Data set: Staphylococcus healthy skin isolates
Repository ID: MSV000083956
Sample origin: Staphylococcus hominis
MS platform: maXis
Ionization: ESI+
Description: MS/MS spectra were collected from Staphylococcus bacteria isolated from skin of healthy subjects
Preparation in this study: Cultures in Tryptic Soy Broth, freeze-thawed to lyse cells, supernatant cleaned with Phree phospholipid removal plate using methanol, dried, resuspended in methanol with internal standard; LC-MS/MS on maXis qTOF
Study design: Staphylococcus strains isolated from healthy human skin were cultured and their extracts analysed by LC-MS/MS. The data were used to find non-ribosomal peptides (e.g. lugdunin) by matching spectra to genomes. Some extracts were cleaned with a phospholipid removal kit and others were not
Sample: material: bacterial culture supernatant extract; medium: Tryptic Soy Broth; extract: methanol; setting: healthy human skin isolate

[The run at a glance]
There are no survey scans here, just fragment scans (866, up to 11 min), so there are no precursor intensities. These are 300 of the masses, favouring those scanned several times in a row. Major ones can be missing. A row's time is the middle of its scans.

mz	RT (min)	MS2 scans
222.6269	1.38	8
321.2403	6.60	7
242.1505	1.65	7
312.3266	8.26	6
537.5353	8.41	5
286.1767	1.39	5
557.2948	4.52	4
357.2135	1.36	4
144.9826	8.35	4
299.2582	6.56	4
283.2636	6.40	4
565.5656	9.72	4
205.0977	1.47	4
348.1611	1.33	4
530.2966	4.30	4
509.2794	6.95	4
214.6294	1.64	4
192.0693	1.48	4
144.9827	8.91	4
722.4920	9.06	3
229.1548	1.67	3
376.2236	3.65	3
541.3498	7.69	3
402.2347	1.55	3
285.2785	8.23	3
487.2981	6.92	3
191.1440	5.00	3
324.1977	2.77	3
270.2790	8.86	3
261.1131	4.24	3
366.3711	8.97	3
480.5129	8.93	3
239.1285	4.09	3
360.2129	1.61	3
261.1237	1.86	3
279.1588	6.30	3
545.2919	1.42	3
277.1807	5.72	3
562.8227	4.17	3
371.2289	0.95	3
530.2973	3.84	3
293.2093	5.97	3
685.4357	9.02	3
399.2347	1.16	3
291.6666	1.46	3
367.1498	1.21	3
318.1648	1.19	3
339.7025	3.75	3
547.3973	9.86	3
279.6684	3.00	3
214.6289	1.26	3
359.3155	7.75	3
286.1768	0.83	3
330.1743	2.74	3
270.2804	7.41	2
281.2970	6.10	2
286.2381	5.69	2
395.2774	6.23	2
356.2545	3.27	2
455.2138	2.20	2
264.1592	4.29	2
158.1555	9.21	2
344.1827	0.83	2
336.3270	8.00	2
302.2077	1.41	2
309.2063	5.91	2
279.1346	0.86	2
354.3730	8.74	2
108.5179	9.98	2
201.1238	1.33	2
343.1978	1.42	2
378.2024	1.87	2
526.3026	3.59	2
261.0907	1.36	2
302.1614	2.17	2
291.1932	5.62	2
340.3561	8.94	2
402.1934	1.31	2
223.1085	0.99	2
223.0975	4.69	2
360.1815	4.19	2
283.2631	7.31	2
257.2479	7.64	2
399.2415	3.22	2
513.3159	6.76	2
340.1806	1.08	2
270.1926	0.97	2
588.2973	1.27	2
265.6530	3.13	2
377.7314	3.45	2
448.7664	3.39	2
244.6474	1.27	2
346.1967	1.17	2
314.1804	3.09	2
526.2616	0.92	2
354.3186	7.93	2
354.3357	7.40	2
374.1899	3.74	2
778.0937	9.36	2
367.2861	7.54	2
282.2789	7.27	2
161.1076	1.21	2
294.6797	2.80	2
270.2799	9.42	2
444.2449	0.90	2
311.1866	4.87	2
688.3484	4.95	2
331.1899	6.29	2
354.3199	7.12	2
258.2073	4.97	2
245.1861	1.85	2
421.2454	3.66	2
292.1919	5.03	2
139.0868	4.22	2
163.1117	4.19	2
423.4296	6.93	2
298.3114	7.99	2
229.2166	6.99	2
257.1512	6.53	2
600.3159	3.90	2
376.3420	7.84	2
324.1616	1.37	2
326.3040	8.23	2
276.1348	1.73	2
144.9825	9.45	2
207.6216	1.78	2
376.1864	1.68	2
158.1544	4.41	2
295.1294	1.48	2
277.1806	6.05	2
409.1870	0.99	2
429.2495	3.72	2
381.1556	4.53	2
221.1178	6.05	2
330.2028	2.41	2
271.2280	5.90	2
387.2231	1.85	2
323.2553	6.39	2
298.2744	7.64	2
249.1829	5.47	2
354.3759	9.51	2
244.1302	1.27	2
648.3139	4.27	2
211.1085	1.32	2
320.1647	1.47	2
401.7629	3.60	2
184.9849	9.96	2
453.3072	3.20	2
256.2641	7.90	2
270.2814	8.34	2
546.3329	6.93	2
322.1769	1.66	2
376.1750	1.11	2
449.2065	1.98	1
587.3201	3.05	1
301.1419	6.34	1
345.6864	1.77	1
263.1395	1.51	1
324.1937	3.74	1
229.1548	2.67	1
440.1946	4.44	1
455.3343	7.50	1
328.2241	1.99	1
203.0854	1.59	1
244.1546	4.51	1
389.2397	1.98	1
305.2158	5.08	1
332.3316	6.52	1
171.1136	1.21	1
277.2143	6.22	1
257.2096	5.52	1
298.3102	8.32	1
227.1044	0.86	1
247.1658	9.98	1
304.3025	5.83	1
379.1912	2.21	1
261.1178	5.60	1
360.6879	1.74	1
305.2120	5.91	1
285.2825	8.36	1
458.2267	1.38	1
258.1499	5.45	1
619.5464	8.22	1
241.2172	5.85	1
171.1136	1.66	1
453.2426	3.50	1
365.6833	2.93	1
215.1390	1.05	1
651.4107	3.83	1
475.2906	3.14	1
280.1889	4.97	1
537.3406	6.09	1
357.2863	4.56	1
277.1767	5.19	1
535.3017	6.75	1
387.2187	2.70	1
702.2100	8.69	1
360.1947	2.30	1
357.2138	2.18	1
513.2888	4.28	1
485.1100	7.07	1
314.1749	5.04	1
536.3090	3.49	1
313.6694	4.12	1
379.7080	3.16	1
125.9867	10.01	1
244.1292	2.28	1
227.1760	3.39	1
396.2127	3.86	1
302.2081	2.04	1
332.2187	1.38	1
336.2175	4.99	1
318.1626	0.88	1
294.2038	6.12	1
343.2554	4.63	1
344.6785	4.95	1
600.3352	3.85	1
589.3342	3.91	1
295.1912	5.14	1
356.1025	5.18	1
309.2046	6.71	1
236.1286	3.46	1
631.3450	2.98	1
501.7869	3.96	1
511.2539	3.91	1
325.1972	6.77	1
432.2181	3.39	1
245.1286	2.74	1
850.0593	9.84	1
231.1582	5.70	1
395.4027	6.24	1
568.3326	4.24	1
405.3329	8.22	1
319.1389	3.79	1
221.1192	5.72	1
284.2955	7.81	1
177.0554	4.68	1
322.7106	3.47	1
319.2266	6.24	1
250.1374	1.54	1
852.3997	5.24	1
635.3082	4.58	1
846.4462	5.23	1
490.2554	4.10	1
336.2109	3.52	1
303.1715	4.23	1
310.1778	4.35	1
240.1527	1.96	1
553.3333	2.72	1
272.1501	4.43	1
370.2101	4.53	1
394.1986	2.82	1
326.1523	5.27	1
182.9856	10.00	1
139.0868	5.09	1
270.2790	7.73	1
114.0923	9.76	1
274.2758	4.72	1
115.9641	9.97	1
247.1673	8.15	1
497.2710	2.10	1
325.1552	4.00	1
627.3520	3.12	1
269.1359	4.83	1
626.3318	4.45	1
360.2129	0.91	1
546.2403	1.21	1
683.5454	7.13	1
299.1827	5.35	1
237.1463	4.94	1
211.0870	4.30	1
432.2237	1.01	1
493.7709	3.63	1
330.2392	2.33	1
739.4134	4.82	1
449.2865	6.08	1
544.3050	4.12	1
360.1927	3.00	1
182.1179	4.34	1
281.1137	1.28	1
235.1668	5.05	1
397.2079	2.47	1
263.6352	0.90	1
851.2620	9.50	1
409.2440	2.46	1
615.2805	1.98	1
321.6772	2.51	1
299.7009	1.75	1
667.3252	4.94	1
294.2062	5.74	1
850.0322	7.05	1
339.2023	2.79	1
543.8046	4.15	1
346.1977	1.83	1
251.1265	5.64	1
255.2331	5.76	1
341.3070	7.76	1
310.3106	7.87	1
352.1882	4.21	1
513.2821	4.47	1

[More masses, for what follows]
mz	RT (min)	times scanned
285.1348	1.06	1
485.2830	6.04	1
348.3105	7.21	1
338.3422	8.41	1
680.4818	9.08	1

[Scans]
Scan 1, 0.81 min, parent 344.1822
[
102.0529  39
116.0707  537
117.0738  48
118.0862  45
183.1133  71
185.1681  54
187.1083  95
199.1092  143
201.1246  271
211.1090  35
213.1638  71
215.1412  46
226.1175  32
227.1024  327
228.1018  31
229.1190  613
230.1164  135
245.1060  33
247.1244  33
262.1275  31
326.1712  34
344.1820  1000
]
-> [M+H]+ of C15H25N3O6; a weak lead is Val-Glu-Pro, CC(C)C(N)C(=O)NC(CCC(=O)O)C(=O)N1CCCC1C(=O)O or something close to it. Likely class: Carboxylic acids and derivatives.
Peak formulas, by exact mass: m/z 102.0529 C4H8NO2+ | m/z 116.0707 C5H10NO2+ | m/z 118.0862 C5H12NO2+ | m/z 183.1133 C9H15N2O2+ | m/z 187.1083 C8H15N2O3+ | m/z 201.1246 C9H17N2O3+ | m/z 211.1090 C10H15N2O3+ | m/z 226.1175 C10H16N3O3+ | m/z 227.1024 C10H15N2O4+ | m/z 228.1018 C14H14NO2+ | m/z 229.1190 C10H17N2O4+ | m/z 230.1164 C14H16NO2+ | m/z 262.1275 C11H20NO6+ (C4H6N2 lost) | m/z 326.1712 C15H24N3O5+ (H2O lost) | m/z 344.1820 C15H26N3O6+ precursor

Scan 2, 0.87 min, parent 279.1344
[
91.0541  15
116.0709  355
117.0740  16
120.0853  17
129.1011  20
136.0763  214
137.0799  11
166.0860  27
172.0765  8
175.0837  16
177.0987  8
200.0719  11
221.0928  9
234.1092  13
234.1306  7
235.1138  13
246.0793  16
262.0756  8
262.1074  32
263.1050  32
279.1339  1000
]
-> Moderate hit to tyrosyl-proline, NC(Cc1ccc(O)cc1)C(=O)N1CCCC1C(=O)O; C14H18N2O4 as [M+H]+. The formula is firmer than the structure. Belongs to Organic acids and derivatives / Carboxylic acids and derivatives.
Peak formulas, by exact mass: m/z 91.0541 C7H7+ | m/z 116.0709 C5H10NO2+ | m/z 136.0763 C8H10NO+ | m/z 262.1074 C14H16NO4+ (NH3 lost) | m/z 263.1050 C13H15N2O4+ (CH4 lost) | m/z 279.1339 C14H19N2O4+ precursor

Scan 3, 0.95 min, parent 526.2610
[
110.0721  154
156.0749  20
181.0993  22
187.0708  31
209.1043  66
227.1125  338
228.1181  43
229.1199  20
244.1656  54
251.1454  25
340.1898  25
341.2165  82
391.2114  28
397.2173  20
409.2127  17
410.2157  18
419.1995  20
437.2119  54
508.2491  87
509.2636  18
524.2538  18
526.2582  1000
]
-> [M+H]+ of C22H35N7O8; a weak lead is CC(C)CC(NC(=O)CNC(=O)C(N)CCC(=O)O)C(=O)NC(Cc1cnc[nH]1)C(=O)NC(C)C(=O)O or something close to it.
Peak formulas, by exact mass: m/z 110.0721 C5H8N3+ | m/z 181.0993 C14H13+ | m/z 209.1043 C9H13N4O2+ | m/z 244.1656 C11H22N3O3+ | m/z 397.2173 C17H29N6O5+ | m/z 437.2119 C19H29N6O6+ (C3H7NO2 lost) | m/z 508.2491 C22H34N7O7+ (H2O lost) | m/z 526.2582 C22H36N7O8+ precursor
Possible structures for C22H35N7O8 [M+H]+ (probability): 0.24 CC(C)CC(NC(=O)CNC(=O)C(N)CCC(=O)O)C(=O)NC(Cc1cnc[nH]1)C(=O)NC(C)C(=O)O | 0.03 CCC(C)C(NC(=O)CNC(=O)C(N)CCC(=O)O)C(=O)NC(Cc1cnc[nH]1)C(=O)NC(C)C(=O)O (in silico) | 0.73 something else

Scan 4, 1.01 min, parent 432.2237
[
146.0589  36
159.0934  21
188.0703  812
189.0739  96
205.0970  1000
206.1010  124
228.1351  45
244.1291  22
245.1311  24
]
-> [M+H]+ of C21H29N5O5; a weak lead is CC(C)CC(NC(=O)C(N)CC(N)=O)C(=O)NC(Cc1c[nH]c2ccccc12)C(=O)O or something close to it. Likely class: Polypeptides.
Peak formulas, by exact mass: m/z 188.0703 C11H10NO2+ | m/z 205.0970 C11H13N2O2+ | m/z 228.1351 C10H18N3O3+
Possible structures for C21H29N5O5 [M+H]+ (probability): 0.23 CC(C)CC(NC(=O)C(N)CC(N)=O)C(=O)NC(Cc1c[nH]c2ccccc12)C(=O)O | 0.07 CCC(C)C(NC(=O)C(N)CC(N)=O)C(=O)NC(Cc1c[nH]c2ccccc12)C(=O)O | 0.70 something else

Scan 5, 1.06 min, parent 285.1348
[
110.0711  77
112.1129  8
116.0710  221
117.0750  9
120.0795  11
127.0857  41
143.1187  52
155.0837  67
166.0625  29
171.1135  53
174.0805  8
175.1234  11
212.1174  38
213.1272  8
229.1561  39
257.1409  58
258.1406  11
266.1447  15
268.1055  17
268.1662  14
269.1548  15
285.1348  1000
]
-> [M+H]+ of C15H16N4O2; a weak lead is CYCLO(-HIS-PHE), O=C1NC(Cc2cnc[nH]2)C(=O)NC1Cc1ccccc1 or something close to it.
Peak formulas, by exact mass: m/z 110.0711 C5H8N3+ | m/z 116.0710 C5H10NO2+ | m/z 120.0795 C8H10N+ | m/z 127.0857 C6H11N2O+ | m/z 155.0837 C12H11+ | m/z 166.0625 C7H8N3O2+ | m/z 175.1234 C11H15N2+ | m/z 212.1174 C13H14N3+ (C2H3NO2 lost) | m/z 257.1409 C14H17N4O+ (CO lost) | m/z 268.1055 C15H14N3O2+ (NH3 lost) | m/z 285.1348 C15H17N4O2+ precursor

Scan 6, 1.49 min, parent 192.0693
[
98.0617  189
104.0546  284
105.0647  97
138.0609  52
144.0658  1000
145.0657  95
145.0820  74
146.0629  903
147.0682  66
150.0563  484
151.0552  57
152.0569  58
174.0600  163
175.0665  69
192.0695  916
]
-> Level 3: C7H13NO3S | [M+H]+ | N-acetyl-dl-methionine or isomer | CSCCC(N=C(C)O)C(=O)O.
Peak formulas, by exact mass: m/z 98.0617 C5H8NO+ (C2H6O2S lost) | m/z 104.0546 C4H10NS+ (C3H4O3 lost) | m/z 144.0658 C6H10NO3+ (CH4S lost) | m/z 146.0629 C6H12NOS+ (CH2O2 lost) | m/z 150.0563 C5H12NO2S+ (C2H2O lost) | m/z 174.0600 C7H12NO2S+ (H2O lost) | m/z 192.0695 C7H14NO3S+ precursor

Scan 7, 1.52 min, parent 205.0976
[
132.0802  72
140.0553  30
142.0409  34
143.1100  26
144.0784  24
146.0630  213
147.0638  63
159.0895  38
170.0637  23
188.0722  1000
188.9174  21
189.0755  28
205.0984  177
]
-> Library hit: Tryptophan; C11H12N2O2; [M+H]+; NC(Cc1c[nH]c2ccccc12)C(=O)O. The spectrum does not separate it from O=C(O)CNCc1c[nH]c2ccccc12.
Peak formulas, by exact mass: m/z 132.0802 C9H10N+ (C2H3NO2 lost) | m/z 159.0895 C10H11N2+ (CH2O2 lost) | m/z 188.0722 C11H10NO2+ (NH3 lost) | m/z 205.0984 C11H13N2O2+ precursor

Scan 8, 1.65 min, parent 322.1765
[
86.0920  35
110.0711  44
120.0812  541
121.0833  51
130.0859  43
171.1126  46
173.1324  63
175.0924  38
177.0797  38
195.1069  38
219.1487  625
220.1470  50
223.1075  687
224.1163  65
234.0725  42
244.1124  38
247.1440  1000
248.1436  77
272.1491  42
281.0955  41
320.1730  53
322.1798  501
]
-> [M+H]+ of C16H23N3O4; probably Val-Phe-Gly, CC(C)C(N)C(=O)NC(Cc1ccccc1)C(=O)NCC(=O)O or a near isomer. Likely class: Polypeptides.
Peak formulas, by exact mass: m/z 110.0711 C5H8N3+ | m/z 120.0812 C8H10N+ | m/z 130.0859 C6H12NO2+ | m/z 171.1126 C8H15N2O2+ | m/z 173.1324 C13H17+ | m/z 219.1487 C13H19N2O+ | m/z 223.1075 C11H15N2O3+ (C5H9NO lost) | m/z 224.1163 C14H14N3+ | m/z 247.1440 C14H19N2O2+ (C2H5NO2 lost)

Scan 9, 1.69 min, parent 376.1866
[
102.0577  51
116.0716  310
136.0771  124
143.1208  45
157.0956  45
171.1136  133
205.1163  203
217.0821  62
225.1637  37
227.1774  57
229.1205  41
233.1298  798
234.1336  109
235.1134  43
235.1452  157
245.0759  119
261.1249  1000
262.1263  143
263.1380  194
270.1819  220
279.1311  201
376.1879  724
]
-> [M+H]+ of C19H25N3O5; probably Pro-Tyr-Pro, O=C(NC(Cc1ccc(O)cc1)C(=O)N1CCCC1C(=O)O)C1CCCN1 or a near isomer.
Peak formulas, by exact mass: m/z 116.0716 C5H10NO2+ | m/z 136.0771 C8H10NO+ | m/z 157.0956 C7H13N2O2+ | m/z 171.1136 C8H15N2O2+ | m/z 205.1163 C8H17N2O4+ | m/z 217.0821 C8H13N2O5+ | m/z 235.1134 C17H15O+ | m/z 261.1249 C14H17N2O3+ | m/z 263.1380 C14H19N2O3+ | m/z 279.1311 C14H19N2O4+ (C5H7NO lost) | m/z 376.1879 C19H26N3O5+ precursor

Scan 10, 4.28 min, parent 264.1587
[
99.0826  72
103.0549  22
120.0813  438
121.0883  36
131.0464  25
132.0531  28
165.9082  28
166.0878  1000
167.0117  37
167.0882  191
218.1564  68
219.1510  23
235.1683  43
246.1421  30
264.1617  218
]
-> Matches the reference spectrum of Phe-C6:0. Formula C15H21NO3, ion [M+H]+, structure CCCCCC(=O)NC(Cc1ccccc1)C(=O)O. Regioisomers cannot be ruled out by MS2.
Peak formulas, by exact mass: m/z 103.0549 C8H7+ | m/z 120.0813 C8H10N+ phenylalanine immonium | m/z 166.0878 C9H12NO2+ (C6H10O lost) | m/z 264.1617 C15H22NO3+ precursor

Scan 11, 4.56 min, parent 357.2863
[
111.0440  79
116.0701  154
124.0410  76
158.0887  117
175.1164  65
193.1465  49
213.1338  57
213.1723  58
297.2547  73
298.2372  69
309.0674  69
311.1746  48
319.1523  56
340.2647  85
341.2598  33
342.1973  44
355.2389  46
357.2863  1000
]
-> [M+H]+ of C18H36N4O3; a weak lead is Arg-C12:0, CCCCCCCCCCCC(=O)NC(CCCNC(=N)N)C(=O)O or something close to it. Likely class: Carboxylic acids and derivatives.
Peak formulas, by exact mass: m/z 111.0440 C6H7O2+ | m/z 116.0701 C5H10NO2+ | m/z 124.0410 C6H6NO2+ | m/z 213.1338 C9H17N4O2+ | m/z 297.2547 C17H33N2O2+ (CH4N2O lost) | m/z 298.2372 C17H32NO3+ (CH5N3 lost) | m/z 357.2863 C18H37N4O3+ precursor

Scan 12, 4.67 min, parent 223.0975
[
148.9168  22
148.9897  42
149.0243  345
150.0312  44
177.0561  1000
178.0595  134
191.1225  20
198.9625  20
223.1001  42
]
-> Neutral formula C12H14O4 ([M+H]+); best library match Diethyl phthalate, SMILES O=C(OCC)c1ccccc1C(=O)OCC.
Peak formulas, by exact mass: m/z 149.0243 C8H5O3+ (C4H10O lost) | m/z 177.0561 C10H9O3+ (C2H6O lost)

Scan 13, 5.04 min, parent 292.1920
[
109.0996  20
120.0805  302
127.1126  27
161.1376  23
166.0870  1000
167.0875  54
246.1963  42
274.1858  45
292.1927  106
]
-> Tentative: Phe-C8:0 (C17H25NO3, [M+H]+), CCCCCCCC(=O)NC(Cc1ccccc1)C(=O)O, or a close isomer.
Peak formulas, by exact mass: m/z 109.0996 C8H13+ | m/z 120.0805 C8H10N+ | m/z 127.1126 C8H15O+ | m/z 166.0870 C9H12NO2+ | m/z 292.1927 C17H26NO3+ precursor

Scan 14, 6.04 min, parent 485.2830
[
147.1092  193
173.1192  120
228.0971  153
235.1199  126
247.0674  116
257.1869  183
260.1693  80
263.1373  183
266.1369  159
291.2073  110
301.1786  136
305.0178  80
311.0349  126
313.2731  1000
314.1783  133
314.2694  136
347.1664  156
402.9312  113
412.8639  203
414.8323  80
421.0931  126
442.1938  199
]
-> Probably LPG 16:0, C22H45O9P, as [M+H]+. This scan alone may not settle the call.
Peak formulas, by exact mass: m/z 235.1199 C10H19O6+ | m/z 257.1869 C18H25O+ | m/z 263.1373 C12H24O4P+ | m/z 291.2073 C15H32O3P+ | m/z 301.1786 C12H30O6P+ | m/z 313.2731 C19H37O3+

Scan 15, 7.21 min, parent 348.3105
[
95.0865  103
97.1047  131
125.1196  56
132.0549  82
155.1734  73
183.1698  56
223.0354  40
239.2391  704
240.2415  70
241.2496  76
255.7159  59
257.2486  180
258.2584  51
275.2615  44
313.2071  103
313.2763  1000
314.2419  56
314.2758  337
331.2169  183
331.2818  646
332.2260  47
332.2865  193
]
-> A weak lead: MG 16:0, C19H38O4, [M+NH4]+.
Peak formulas, by exact mass: m/z 95.0865 C7H11+ | m/z 239.2391 C16H31O+ | m/z 241.2496 C16H33O+ | m/z 257.2486 C16H33O2+ (C3H9NO2 lost) | m/z 313.2763 C19H37O3+ (H2O + NH3 lost) | m/z 331.2818 C19H39O4+ (NH3 lost)

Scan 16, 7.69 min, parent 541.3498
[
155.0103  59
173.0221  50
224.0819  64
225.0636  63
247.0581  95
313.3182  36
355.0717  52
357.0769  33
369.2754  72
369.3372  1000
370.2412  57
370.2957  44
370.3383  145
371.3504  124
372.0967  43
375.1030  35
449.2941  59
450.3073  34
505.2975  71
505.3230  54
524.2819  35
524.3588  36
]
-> Probably LPG 20:0, C26H53O9P, as [M+H]+.
Peak formulas, by exact mass: m/z 155.0103 C3H8O5P+ | m/z 369.2754 C18H42O5P+ | m/z 369.3372 C23H45O3+ | m/z 371.3504 C23H47O3+ | m/z 505.3230 C26H50O7P+ (2 H2O lost)

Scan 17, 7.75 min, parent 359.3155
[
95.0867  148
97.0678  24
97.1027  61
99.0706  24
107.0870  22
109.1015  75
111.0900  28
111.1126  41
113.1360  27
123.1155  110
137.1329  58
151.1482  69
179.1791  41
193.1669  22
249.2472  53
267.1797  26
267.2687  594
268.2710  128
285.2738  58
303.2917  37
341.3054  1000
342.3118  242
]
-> Probably MG 18:0, C21H42O4, as [M+H]+.
Peak formulas, by exact mass: m/z 95.0867 C7H11+ | m/z 97.1027 C7H13+ | m/z 109.1015 C8H13+ | m/z 123.1155 C9H15+ | m/z 137.1329 C10H17+ | m/z 151.1482 C11H19+ | m/z 179.1791 C13H23+ | m/z 267.2687 C18H35O+ (C3H8O3 lost) | m/z 341.3054 C21H41O3+ (H2O lost)

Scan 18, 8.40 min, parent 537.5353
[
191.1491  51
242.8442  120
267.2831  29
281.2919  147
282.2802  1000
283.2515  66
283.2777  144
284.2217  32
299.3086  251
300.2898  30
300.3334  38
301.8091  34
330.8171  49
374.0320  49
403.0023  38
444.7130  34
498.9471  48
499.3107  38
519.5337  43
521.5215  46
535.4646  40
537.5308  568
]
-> [M+H]+ of C34H68N2O2; a weak lead is N-[2-(hexadecanoylamino)ethyl]hexadecanamide, CCCCCCCCCCCCCCCC(=O)NCCNC(=O)CCCCCCCCCCCCCCC or something close to it. Likely class: Fatty Acyls.
Peak formulas, by exact mass: m/z 281.2919 C18H37N2+ | m/z 282.2802 C18H36NO+ | m/z 299.3086 C18H39N2O+ | m/z 537.5308 C34H69N2O2+ precursor

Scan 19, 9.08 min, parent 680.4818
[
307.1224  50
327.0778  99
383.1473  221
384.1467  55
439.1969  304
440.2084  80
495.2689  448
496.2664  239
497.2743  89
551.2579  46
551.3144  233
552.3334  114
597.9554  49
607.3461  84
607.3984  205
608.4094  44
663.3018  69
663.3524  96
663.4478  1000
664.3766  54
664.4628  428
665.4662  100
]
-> [M+NH4]+ of C42H63O4P, probably Tris(2,4-di-tert-butylphenyl)phosphate, CC(C)(C)c1ccc(OP(=O)(Oc2ccc(C(C)(C)C)cc2C(C)(C)C)Oc2ccc(C(C)(C)C)cc2C(C)(C)C)c(C(C)(C)C)c1. Likely class: Organic phosphoric acids and derivatives.
Peak formulas, by exact mass: m/z 495.2689 C30H40O4P+ | m/z 663.4478 C42H64O4P+ (NH3 lost)
Possible structures for C42H63O4P [M+NH4]+ (probability): 0.79 Tris(2,4-di-tert-butylphenyl)phosphate, CC(C)(C)c1ccc(OP(=O)(Oc2ccc(C(C)(C)C)cc2C(C)(C)C)Oc2ccc(C(C)(C)C)cc2C(C)(C)C)c(C(C)(C)C)c1 | 0.21 something else

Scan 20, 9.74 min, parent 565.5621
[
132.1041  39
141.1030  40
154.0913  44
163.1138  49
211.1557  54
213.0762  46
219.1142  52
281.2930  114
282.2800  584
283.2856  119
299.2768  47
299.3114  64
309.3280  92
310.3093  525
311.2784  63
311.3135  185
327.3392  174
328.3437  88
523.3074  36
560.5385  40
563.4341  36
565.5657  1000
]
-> [M+H]+ of C36H72N2O2; probably N-[2-(hexadecanoylamino)ethyl]octadecanamide, CCCCCCCCCCCCCCCCCC(=O)NCCNC(=O)CCCCCCCCCCCCCCC or a near isomer. Likely class: Fatty Acyls.
Peak formulas, by exact mass: m/z 141.1030 C7H13N2O+ | m/z 281.2930 C18H37N2+ | m/z 282.2800 C18H36NO+ | m/z 309.3280 C20H41N2+ | m/z 310.3093 C20H40NO+ | m/z 327.3392 C20H43N2O+ | m/z 565.5657 C36H73N2O2+ precursor

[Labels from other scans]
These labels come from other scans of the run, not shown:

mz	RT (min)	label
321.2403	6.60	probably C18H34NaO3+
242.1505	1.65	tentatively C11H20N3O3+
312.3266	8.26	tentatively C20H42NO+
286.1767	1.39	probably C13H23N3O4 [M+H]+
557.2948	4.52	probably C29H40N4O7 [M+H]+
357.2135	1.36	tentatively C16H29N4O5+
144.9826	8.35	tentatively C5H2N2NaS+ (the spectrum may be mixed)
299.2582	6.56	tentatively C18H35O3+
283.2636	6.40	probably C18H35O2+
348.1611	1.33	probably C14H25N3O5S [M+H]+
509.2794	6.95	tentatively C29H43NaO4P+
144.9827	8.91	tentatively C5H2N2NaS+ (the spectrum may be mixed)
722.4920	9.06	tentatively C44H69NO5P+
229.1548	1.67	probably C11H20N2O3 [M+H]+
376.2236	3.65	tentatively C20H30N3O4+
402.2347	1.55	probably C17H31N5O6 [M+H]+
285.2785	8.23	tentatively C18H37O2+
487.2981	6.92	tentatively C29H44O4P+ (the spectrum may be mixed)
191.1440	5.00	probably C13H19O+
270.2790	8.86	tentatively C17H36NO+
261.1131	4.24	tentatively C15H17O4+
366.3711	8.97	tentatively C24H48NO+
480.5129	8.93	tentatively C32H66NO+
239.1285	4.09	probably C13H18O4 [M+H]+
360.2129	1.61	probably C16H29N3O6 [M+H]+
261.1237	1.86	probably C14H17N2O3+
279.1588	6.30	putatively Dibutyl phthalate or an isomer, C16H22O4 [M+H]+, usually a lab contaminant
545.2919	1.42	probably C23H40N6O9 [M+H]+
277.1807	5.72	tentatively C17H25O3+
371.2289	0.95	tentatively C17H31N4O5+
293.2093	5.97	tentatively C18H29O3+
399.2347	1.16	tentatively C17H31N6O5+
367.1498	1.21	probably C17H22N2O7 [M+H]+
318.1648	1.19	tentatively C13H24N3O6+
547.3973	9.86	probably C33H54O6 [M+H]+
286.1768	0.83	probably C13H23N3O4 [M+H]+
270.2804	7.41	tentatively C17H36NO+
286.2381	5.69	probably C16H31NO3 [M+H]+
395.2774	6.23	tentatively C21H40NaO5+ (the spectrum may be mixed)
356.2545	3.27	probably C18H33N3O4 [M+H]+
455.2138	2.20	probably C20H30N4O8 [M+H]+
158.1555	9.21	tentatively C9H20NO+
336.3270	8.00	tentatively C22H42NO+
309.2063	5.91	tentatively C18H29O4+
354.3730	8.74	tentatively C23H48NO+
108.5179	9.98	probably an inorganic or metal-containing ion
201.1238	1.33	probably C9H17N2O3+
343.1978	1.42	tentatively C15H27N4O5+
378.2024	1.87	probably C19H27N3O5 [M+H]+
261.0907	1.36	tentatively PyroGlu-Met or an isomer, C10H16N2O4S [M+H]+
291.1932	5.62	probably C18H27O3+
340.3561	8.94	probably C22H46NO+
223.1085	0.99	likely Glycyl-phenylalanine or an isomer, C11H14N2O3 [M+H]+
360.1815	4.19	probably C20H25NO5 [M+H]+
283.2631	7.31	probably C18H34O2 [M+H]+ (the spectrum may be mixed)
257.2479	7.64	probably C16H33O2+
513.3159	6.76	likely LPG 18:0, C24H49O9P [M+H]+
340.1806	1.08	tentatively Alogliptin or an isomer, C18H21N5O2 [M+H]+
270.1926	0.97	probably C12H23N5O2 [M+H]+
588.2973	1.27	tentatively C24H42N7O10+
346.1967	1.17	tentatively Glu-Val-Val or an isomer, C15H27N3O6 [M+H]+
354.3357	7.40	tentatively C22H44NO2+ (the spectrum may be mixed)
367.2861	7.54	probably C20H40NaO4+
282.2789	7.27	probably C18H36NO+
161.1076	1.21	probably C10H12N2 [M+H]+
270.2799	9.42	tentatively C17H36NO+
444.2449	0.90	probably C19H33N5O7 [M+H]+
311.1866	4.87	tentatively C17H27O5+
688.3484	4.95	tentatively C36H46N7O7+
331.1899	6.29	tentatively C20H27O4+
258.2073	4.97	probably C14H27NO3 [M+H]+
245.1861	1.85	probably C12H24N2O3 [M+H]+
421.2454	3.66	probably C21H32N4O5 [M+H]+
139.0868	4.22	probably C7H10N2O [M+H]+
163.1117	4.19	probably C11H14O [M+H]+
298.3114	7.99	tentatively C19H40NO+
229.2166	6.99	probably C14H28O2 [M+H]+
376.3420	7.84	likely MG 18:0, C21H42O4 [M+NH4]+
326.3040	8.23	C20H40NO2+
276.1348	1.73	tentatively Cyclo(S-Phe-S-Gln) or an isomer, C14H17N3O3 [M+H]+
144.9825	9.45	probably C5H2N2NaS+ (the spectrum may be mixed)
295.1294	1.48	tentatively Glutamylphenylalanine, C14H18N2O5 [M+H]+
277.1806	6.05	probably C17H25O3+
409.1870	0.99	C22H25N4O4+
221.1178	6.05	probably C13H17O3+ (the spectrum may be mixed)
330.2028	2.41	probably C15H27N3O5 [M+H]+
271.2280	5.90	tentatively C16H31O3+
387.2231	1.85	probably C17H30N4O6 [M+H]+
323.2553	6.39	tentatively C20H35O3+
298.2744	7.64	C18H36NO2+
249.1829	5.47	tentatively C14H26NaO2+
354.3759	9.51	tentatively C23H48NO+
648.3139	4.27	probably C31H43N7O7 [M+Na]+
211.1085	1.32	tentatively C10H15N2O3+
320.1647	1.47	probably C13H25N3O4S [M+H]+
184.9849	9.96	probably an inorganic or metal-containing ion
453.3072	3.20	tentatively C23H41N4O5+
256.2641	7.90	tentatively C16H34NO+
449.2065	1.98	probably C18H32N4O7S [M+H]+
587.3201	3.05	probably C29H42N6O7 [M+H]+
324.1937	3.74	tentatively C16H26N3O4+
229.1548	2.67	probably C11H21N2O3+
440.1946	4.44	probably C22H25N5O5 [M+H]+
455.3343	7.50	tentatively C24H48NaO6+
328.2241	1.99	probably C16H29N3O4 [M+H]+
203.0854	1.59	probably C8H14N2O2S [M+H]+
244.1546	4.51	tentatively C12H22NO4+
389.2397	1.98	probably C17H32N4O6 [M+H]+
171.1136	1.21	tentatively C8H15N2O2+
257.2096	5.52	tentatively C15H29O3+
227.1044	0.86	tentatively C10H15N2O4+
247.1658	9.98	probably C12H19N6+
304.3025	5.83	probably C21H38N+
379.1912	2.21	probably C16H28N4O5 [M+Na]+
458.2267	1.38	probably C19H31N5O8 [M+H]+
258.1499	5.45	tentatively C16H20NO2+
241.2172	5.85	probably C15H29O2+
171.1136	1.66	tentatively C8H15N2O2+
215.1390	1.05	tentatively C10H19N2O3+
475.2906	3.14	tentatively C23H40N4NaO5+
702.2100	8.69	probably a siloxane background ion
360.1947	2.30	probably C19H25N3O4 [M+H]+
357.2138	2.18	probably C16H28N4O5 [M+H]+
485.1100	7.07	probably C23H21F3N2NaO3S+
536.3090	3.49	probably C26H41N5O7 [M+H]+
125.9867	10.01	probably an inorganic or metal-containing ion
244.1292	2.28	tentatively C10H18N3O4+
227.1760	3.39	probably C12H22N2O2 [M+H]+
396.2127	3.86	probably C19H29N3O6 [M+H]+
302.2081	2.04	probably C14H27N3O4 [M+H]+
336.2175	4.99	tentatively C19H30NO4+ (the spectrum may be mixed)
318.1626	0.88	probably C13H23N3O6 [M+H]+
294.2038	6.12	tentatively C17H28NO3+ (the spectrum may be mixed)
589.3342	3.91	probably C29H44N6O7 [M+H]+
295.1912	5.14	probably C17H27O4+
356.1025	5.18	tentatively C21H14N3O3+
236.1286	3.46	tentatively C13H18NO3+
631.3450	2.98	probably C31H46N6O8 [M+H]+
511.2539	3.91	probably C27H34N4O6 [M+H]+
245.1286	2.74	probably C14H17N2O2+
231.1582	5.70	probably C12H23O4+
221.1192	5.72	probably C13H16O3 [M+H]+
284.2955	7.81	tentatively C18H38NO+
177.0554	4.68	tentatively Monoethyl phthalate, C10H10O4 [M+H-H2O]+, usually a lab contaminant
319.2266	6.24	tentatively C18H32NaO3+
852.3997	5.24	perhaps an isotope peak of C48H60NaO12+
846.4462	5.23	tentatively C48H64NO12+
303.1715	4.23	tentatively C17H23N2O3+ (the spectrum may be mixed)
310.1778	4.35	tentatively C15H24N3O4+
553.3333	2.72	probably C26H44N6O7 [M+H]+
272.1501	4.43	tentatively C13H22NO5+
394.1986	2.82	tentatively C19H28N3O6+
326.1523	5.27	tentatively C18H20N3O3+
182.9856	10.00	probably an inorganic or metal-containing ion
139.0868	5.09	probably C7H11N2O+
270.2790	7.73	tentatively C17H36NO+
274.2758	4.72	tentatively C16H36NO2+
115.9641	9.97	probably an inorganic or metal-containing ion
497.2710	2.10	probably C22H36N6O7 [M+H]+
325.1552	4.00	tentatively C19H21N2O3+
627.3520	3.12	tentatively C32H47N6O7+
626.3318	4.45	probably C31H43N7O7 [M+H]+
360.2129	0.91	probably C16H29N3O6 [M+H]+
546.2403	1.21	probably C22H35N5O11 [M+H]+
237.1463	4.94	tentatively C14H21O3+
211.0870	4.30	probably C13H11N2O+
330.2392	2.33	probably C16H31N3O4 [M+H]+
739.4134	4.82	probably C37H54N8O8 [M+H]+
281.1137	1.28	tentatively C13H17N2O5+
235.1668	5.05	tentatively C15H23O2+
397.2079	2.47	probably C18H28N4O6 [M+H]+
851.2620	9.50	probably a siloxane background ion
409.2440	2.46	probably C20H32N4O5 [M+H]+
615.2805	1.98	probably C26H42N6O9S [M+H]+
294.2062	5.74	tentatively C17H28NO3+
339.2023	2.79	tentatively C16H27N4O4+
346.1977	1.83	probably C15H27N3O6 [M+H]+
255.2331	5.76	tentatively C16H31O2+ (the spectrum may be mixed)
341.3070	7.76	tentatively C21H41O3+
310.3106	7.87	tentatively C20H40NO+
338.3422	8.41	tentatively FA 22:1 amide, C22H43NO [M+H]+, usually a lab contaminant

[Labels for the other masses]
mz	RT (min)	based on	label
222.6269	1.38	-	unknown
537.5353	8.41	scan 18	tentatively N-[2-(hexadecanoylamino)ethyl]hexadecanamide or an isomer, C34H68N2O2 [M+H]+, usually a lab contaminant
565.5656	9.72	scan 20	likely N-[2-(hexadecanoylamino)ethyl]octadecanamide or an isomer, C36H72N2O2 [M+H]+, usually a lab contaminant
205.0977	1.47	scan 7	putatively Tryptophan or an isomer, C11H12N2O2 [M+H]+
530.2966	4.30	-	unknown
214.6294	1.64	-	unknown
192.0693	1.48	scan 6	tentatively N-acetyl-dl-methionine or an isomer, C7H13NO3S [M+H]+
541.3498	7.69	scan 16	likely LPG 20:0, C26H53O9P [M+H]+
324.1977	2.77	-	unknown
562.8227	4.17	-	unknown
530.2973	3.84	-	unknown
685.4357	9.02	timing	probably [M+Na]+ of the molecule that gives 680.4818 (likely Tris(2,4-di-tert-butylphenyl)phosphate), usually a lab contaminant
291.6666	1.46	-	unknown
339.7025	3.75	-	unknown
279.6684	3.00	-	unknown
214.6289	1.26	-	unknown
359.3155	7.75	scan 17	likely MG 18:0, C21H42O4 [M+H]+
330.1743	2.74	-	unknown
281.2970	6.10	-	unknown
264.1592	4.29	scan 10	putatively Phe-C6:0, C15H21NO3 [M+H]+
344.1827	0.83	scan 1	tentatively Val-Glu-Pro or an isomer, C15H25N3O6 [M+H]+
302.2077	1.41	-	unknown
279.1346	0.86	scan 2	tentatively tyrosyl-proline or an isomer, C14H18N2O4 [M+H]+
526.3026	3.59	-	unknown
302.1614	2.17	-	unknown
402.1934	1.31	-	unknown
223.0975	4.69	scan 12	putatively Diethyl phthalate, C12H14O4 [M+H]+, usually a lab contaminant
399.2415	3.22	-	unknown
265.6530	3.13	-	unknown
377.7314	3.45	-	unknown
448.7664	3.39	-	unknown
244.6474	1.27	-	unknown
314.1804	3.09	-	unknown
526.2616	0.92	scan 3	tentatively CC(C)CC(NC(=O)CNC(=O)C(N)CCC(=O)O)C(=O)NC(Cc1cnc[nH]1)C(=O)NC(C)C(=O)O or an isomer, C22H35N7O8 [M+H]+
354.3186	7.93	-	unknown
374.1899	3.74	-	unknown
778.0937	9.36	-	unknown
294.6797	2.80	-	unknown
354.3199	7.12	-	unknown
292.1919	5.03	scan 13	tentatively Phe-C8:0 or an isomer, C17H25NO3 [M+H]+
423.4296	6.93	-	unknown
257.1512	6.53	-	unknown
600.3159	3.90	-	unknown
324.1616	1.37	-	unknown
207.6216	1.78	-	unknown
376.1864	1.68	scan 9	likely Pro-Tyr-Pro or an isomer, C19H25N3O5 [M+H]+
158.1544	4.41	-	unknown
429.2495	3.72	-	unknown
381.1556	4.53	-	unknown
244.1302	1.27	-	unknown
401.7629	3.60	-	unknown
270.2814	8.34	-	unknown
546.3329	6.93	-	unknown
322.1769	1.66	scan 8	likely Val-Phe-Gly or an isomer, C16H23N3O4 [M+H]+
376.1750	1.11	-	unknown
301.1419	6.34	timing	probably [M+Na]+ of the molecule that gives 279.1588 (putatively Dibutyl phthalate or an isomer), usually a lab contaminant
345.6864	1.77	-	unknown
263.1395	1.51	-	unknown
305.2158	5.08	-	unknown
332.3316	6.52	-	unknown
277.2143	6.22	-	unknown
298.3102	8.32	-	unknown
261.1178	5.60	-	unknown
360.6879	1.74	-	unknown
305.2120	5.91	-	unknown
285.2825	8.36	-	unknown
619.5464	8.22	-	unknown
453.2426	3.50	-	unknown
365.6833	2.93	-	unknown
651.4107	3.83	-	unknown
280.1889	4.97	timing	probably [M+Na]+ of the molecule that gives 258.2073 (C14H27NO3)
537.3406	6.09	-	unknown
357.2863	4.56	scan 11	tentatively Arg-C12:0 or an isomer, C18H36N4O3 [M+H]+
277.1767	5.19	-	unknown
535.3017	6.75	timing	probably [M+Na]+ of the molecule that gives 513.3159 (likely LPG 18:0)
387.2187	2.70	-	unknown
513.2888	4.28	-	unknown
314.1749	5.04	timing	probably [M+Na]+ of the molecule that gives 292.1919 (tentatively Phe-C8:0 or an isomer)
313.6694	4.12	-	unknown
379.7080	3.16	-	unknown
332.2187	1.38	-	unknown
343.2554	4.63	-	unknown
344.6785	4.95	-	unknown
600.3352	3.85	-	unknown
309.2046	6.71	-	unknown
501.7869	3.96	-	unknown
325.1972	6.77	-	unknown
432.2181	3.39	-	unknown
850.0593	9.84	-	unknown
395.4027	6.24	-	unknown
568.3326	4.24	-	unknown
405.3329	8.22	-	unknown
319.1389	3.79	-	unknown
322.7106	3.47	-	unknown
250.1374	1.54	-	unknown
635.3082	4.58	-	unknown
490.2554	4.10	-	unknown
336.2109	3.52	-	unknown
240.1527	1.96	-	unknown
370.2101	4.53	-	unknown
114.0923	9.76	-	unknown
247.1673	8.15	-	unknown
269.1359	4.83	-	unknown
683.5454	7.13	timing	probably [2M+Na]+ of the molecule that gives 348.3105 (tentatively MG 16:0)
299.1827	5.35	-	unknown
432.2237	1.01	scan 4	tentatively CC(C)CC(NC(=O)C(N)CC(N)=O)C(=O)NC(Cc1c[nH]c2ccccc12)C(=O)O or an isomer, C21H29N5O5 [M+H]+
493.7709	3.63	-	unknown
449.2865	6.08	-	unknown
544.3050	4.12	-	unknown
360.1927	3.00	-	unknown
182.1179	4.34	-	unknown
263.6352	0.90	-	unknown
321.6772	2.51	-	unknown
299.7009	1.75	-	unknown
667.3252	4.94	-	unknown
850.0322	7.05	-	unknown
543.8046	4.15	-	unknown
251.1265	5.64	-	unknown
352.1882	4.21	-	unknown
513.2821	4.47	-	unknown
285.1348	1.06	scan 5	tentatively CYCLO(-HIS-PHE) or an isomer, C15H16N4O2 [M+H]+
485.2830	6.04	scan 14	likely LPG 16:0, C22H45O9P [M+H]+
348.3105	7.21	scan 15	tentatively MG 16:0, C19H38O4 [M+NH4]+
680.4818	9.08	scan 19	likely Tris(2,4-di-tert-butylphenyl)phosphate, C42H63O4P [M+NH4]+, usually a lab contaminant

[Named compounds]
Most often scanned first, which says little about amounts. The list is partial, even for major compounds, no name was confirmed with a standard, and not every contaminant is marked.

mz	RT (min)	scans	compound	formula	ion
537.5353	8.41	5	tentatively N-[2-(hexadecanoylamino)ethyl]hexadecanamide or an isomer, usually a lab contaminant	C34H68N2O2	[M+H]+
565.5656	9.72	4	likely N-[2-(hexadecanoylamino)ethyl]octadecanamide or an isomer, usually a lab contaminant	C36H72N2O2	[M+H]+
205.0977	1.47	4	putatively Tryptophan or an isomer	C11H12N2O2	[M+H]+
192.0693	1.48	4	tentatively N-acetyl-dl-methionine or an isomer	C7H13NO3S	[M+H]+
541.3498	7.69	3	likely LPG 20:0	C26H53O9P	[M+H]+
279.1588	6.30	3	putatively Dibutyl phthalate or an isomer, usually a lab contaminant	C16H22O4	[M+H]+
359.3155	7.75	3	likely MG 18:0	C21H42O4	[M+H]+
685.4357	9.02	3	likely Tris(2,4-di-tert-butylphenyl)phosphate, usually a lab contaminant	C42H63O4P	probably [M+Na]+
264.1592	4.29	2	putatively Phe-C6:0	C15H21NO3	[M+H]+
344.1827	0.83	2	tentatively Val-Glu-Pro or an isomer	C15H25N3O6	[M+H]+
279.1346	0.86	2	tentatively tyrosyl-proline or an isomer	C14H18N2O4	[M+H]+
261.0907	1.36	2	tentatively PyroGlu-Met or an isomer	C10H16N2O4S	[M+H]+
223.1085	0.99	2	likely Glycyl-phenylalanine or an isomer	C11H14N2O3	[M+H]+
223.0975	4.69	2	putatively Diethyl phthalate, usually a lab contaminant	C12H14O4	[M+H]+
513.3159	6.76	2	likely LPG 18:0	C24H49O9P	[M+H]+
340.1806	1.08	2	tentatively Alogliptin or an isomer	C18H21N5O2	[M+H]+
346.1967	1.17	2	tentatively Glu-Val-Val or an isomer	C15H27N3O6	[M+H]+
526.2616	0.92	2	tentatively CC(C)CC(NC(=O)CNC(=O)C(N)CCC(=O)O)C(=O)NC(Cc1cnc[nH]1)C(=O)NC(C)C(=O)O or an isomer	C22H35N7O8	[M+H]+
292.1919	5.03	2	tentatively Phe-C8:0 or an isomer	C17H25NO3	[M+H]+
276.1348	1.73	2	tentatively Cyclo(S-Phe-S-Gln) or an isomer	C14H17N3O3	[M+H]+
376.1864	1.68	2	likely Pro-Tyr-Pro or an isomer	C19H25N3O5	[M+H]+
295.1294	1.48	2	tentatively Glutamylphenylalanine	C14H18N2O5	[M+H]+
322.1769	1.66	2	likely Val-Phe-Gly or an isomer	C16H23N3O4	[M+H]+
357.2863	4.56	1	tentatively Arg-C12:0 or an isomer	C18H36N4O3	[M+H]+
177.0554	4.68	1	tentatively Monoethyl phthalate, usually a lab contaminant	C10H10O4	[M+H-H2O]+
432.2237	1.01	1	tentatively CC(C)CC(NC(=O)C(N)CC(N)=O)C(=O)NC(Cc1c[nH]c2ccccc12)C(=O)O or an isomer	C21H29N5O5	[M+H]+
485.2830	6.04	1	likely LPG 16:0	C22H45O9P	[M+H]+
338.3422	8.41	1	tentatively FA 22:1 amide, usually a lab contaminant	C22H43NO	[M+H]+
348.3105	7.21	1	tentatively MG 16:0	C19H38O4	[M+NH4]+
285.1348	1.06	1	tentatively CYCLO(-HIS-PHE) or an isomer	C15H16N4O2	[M+H]+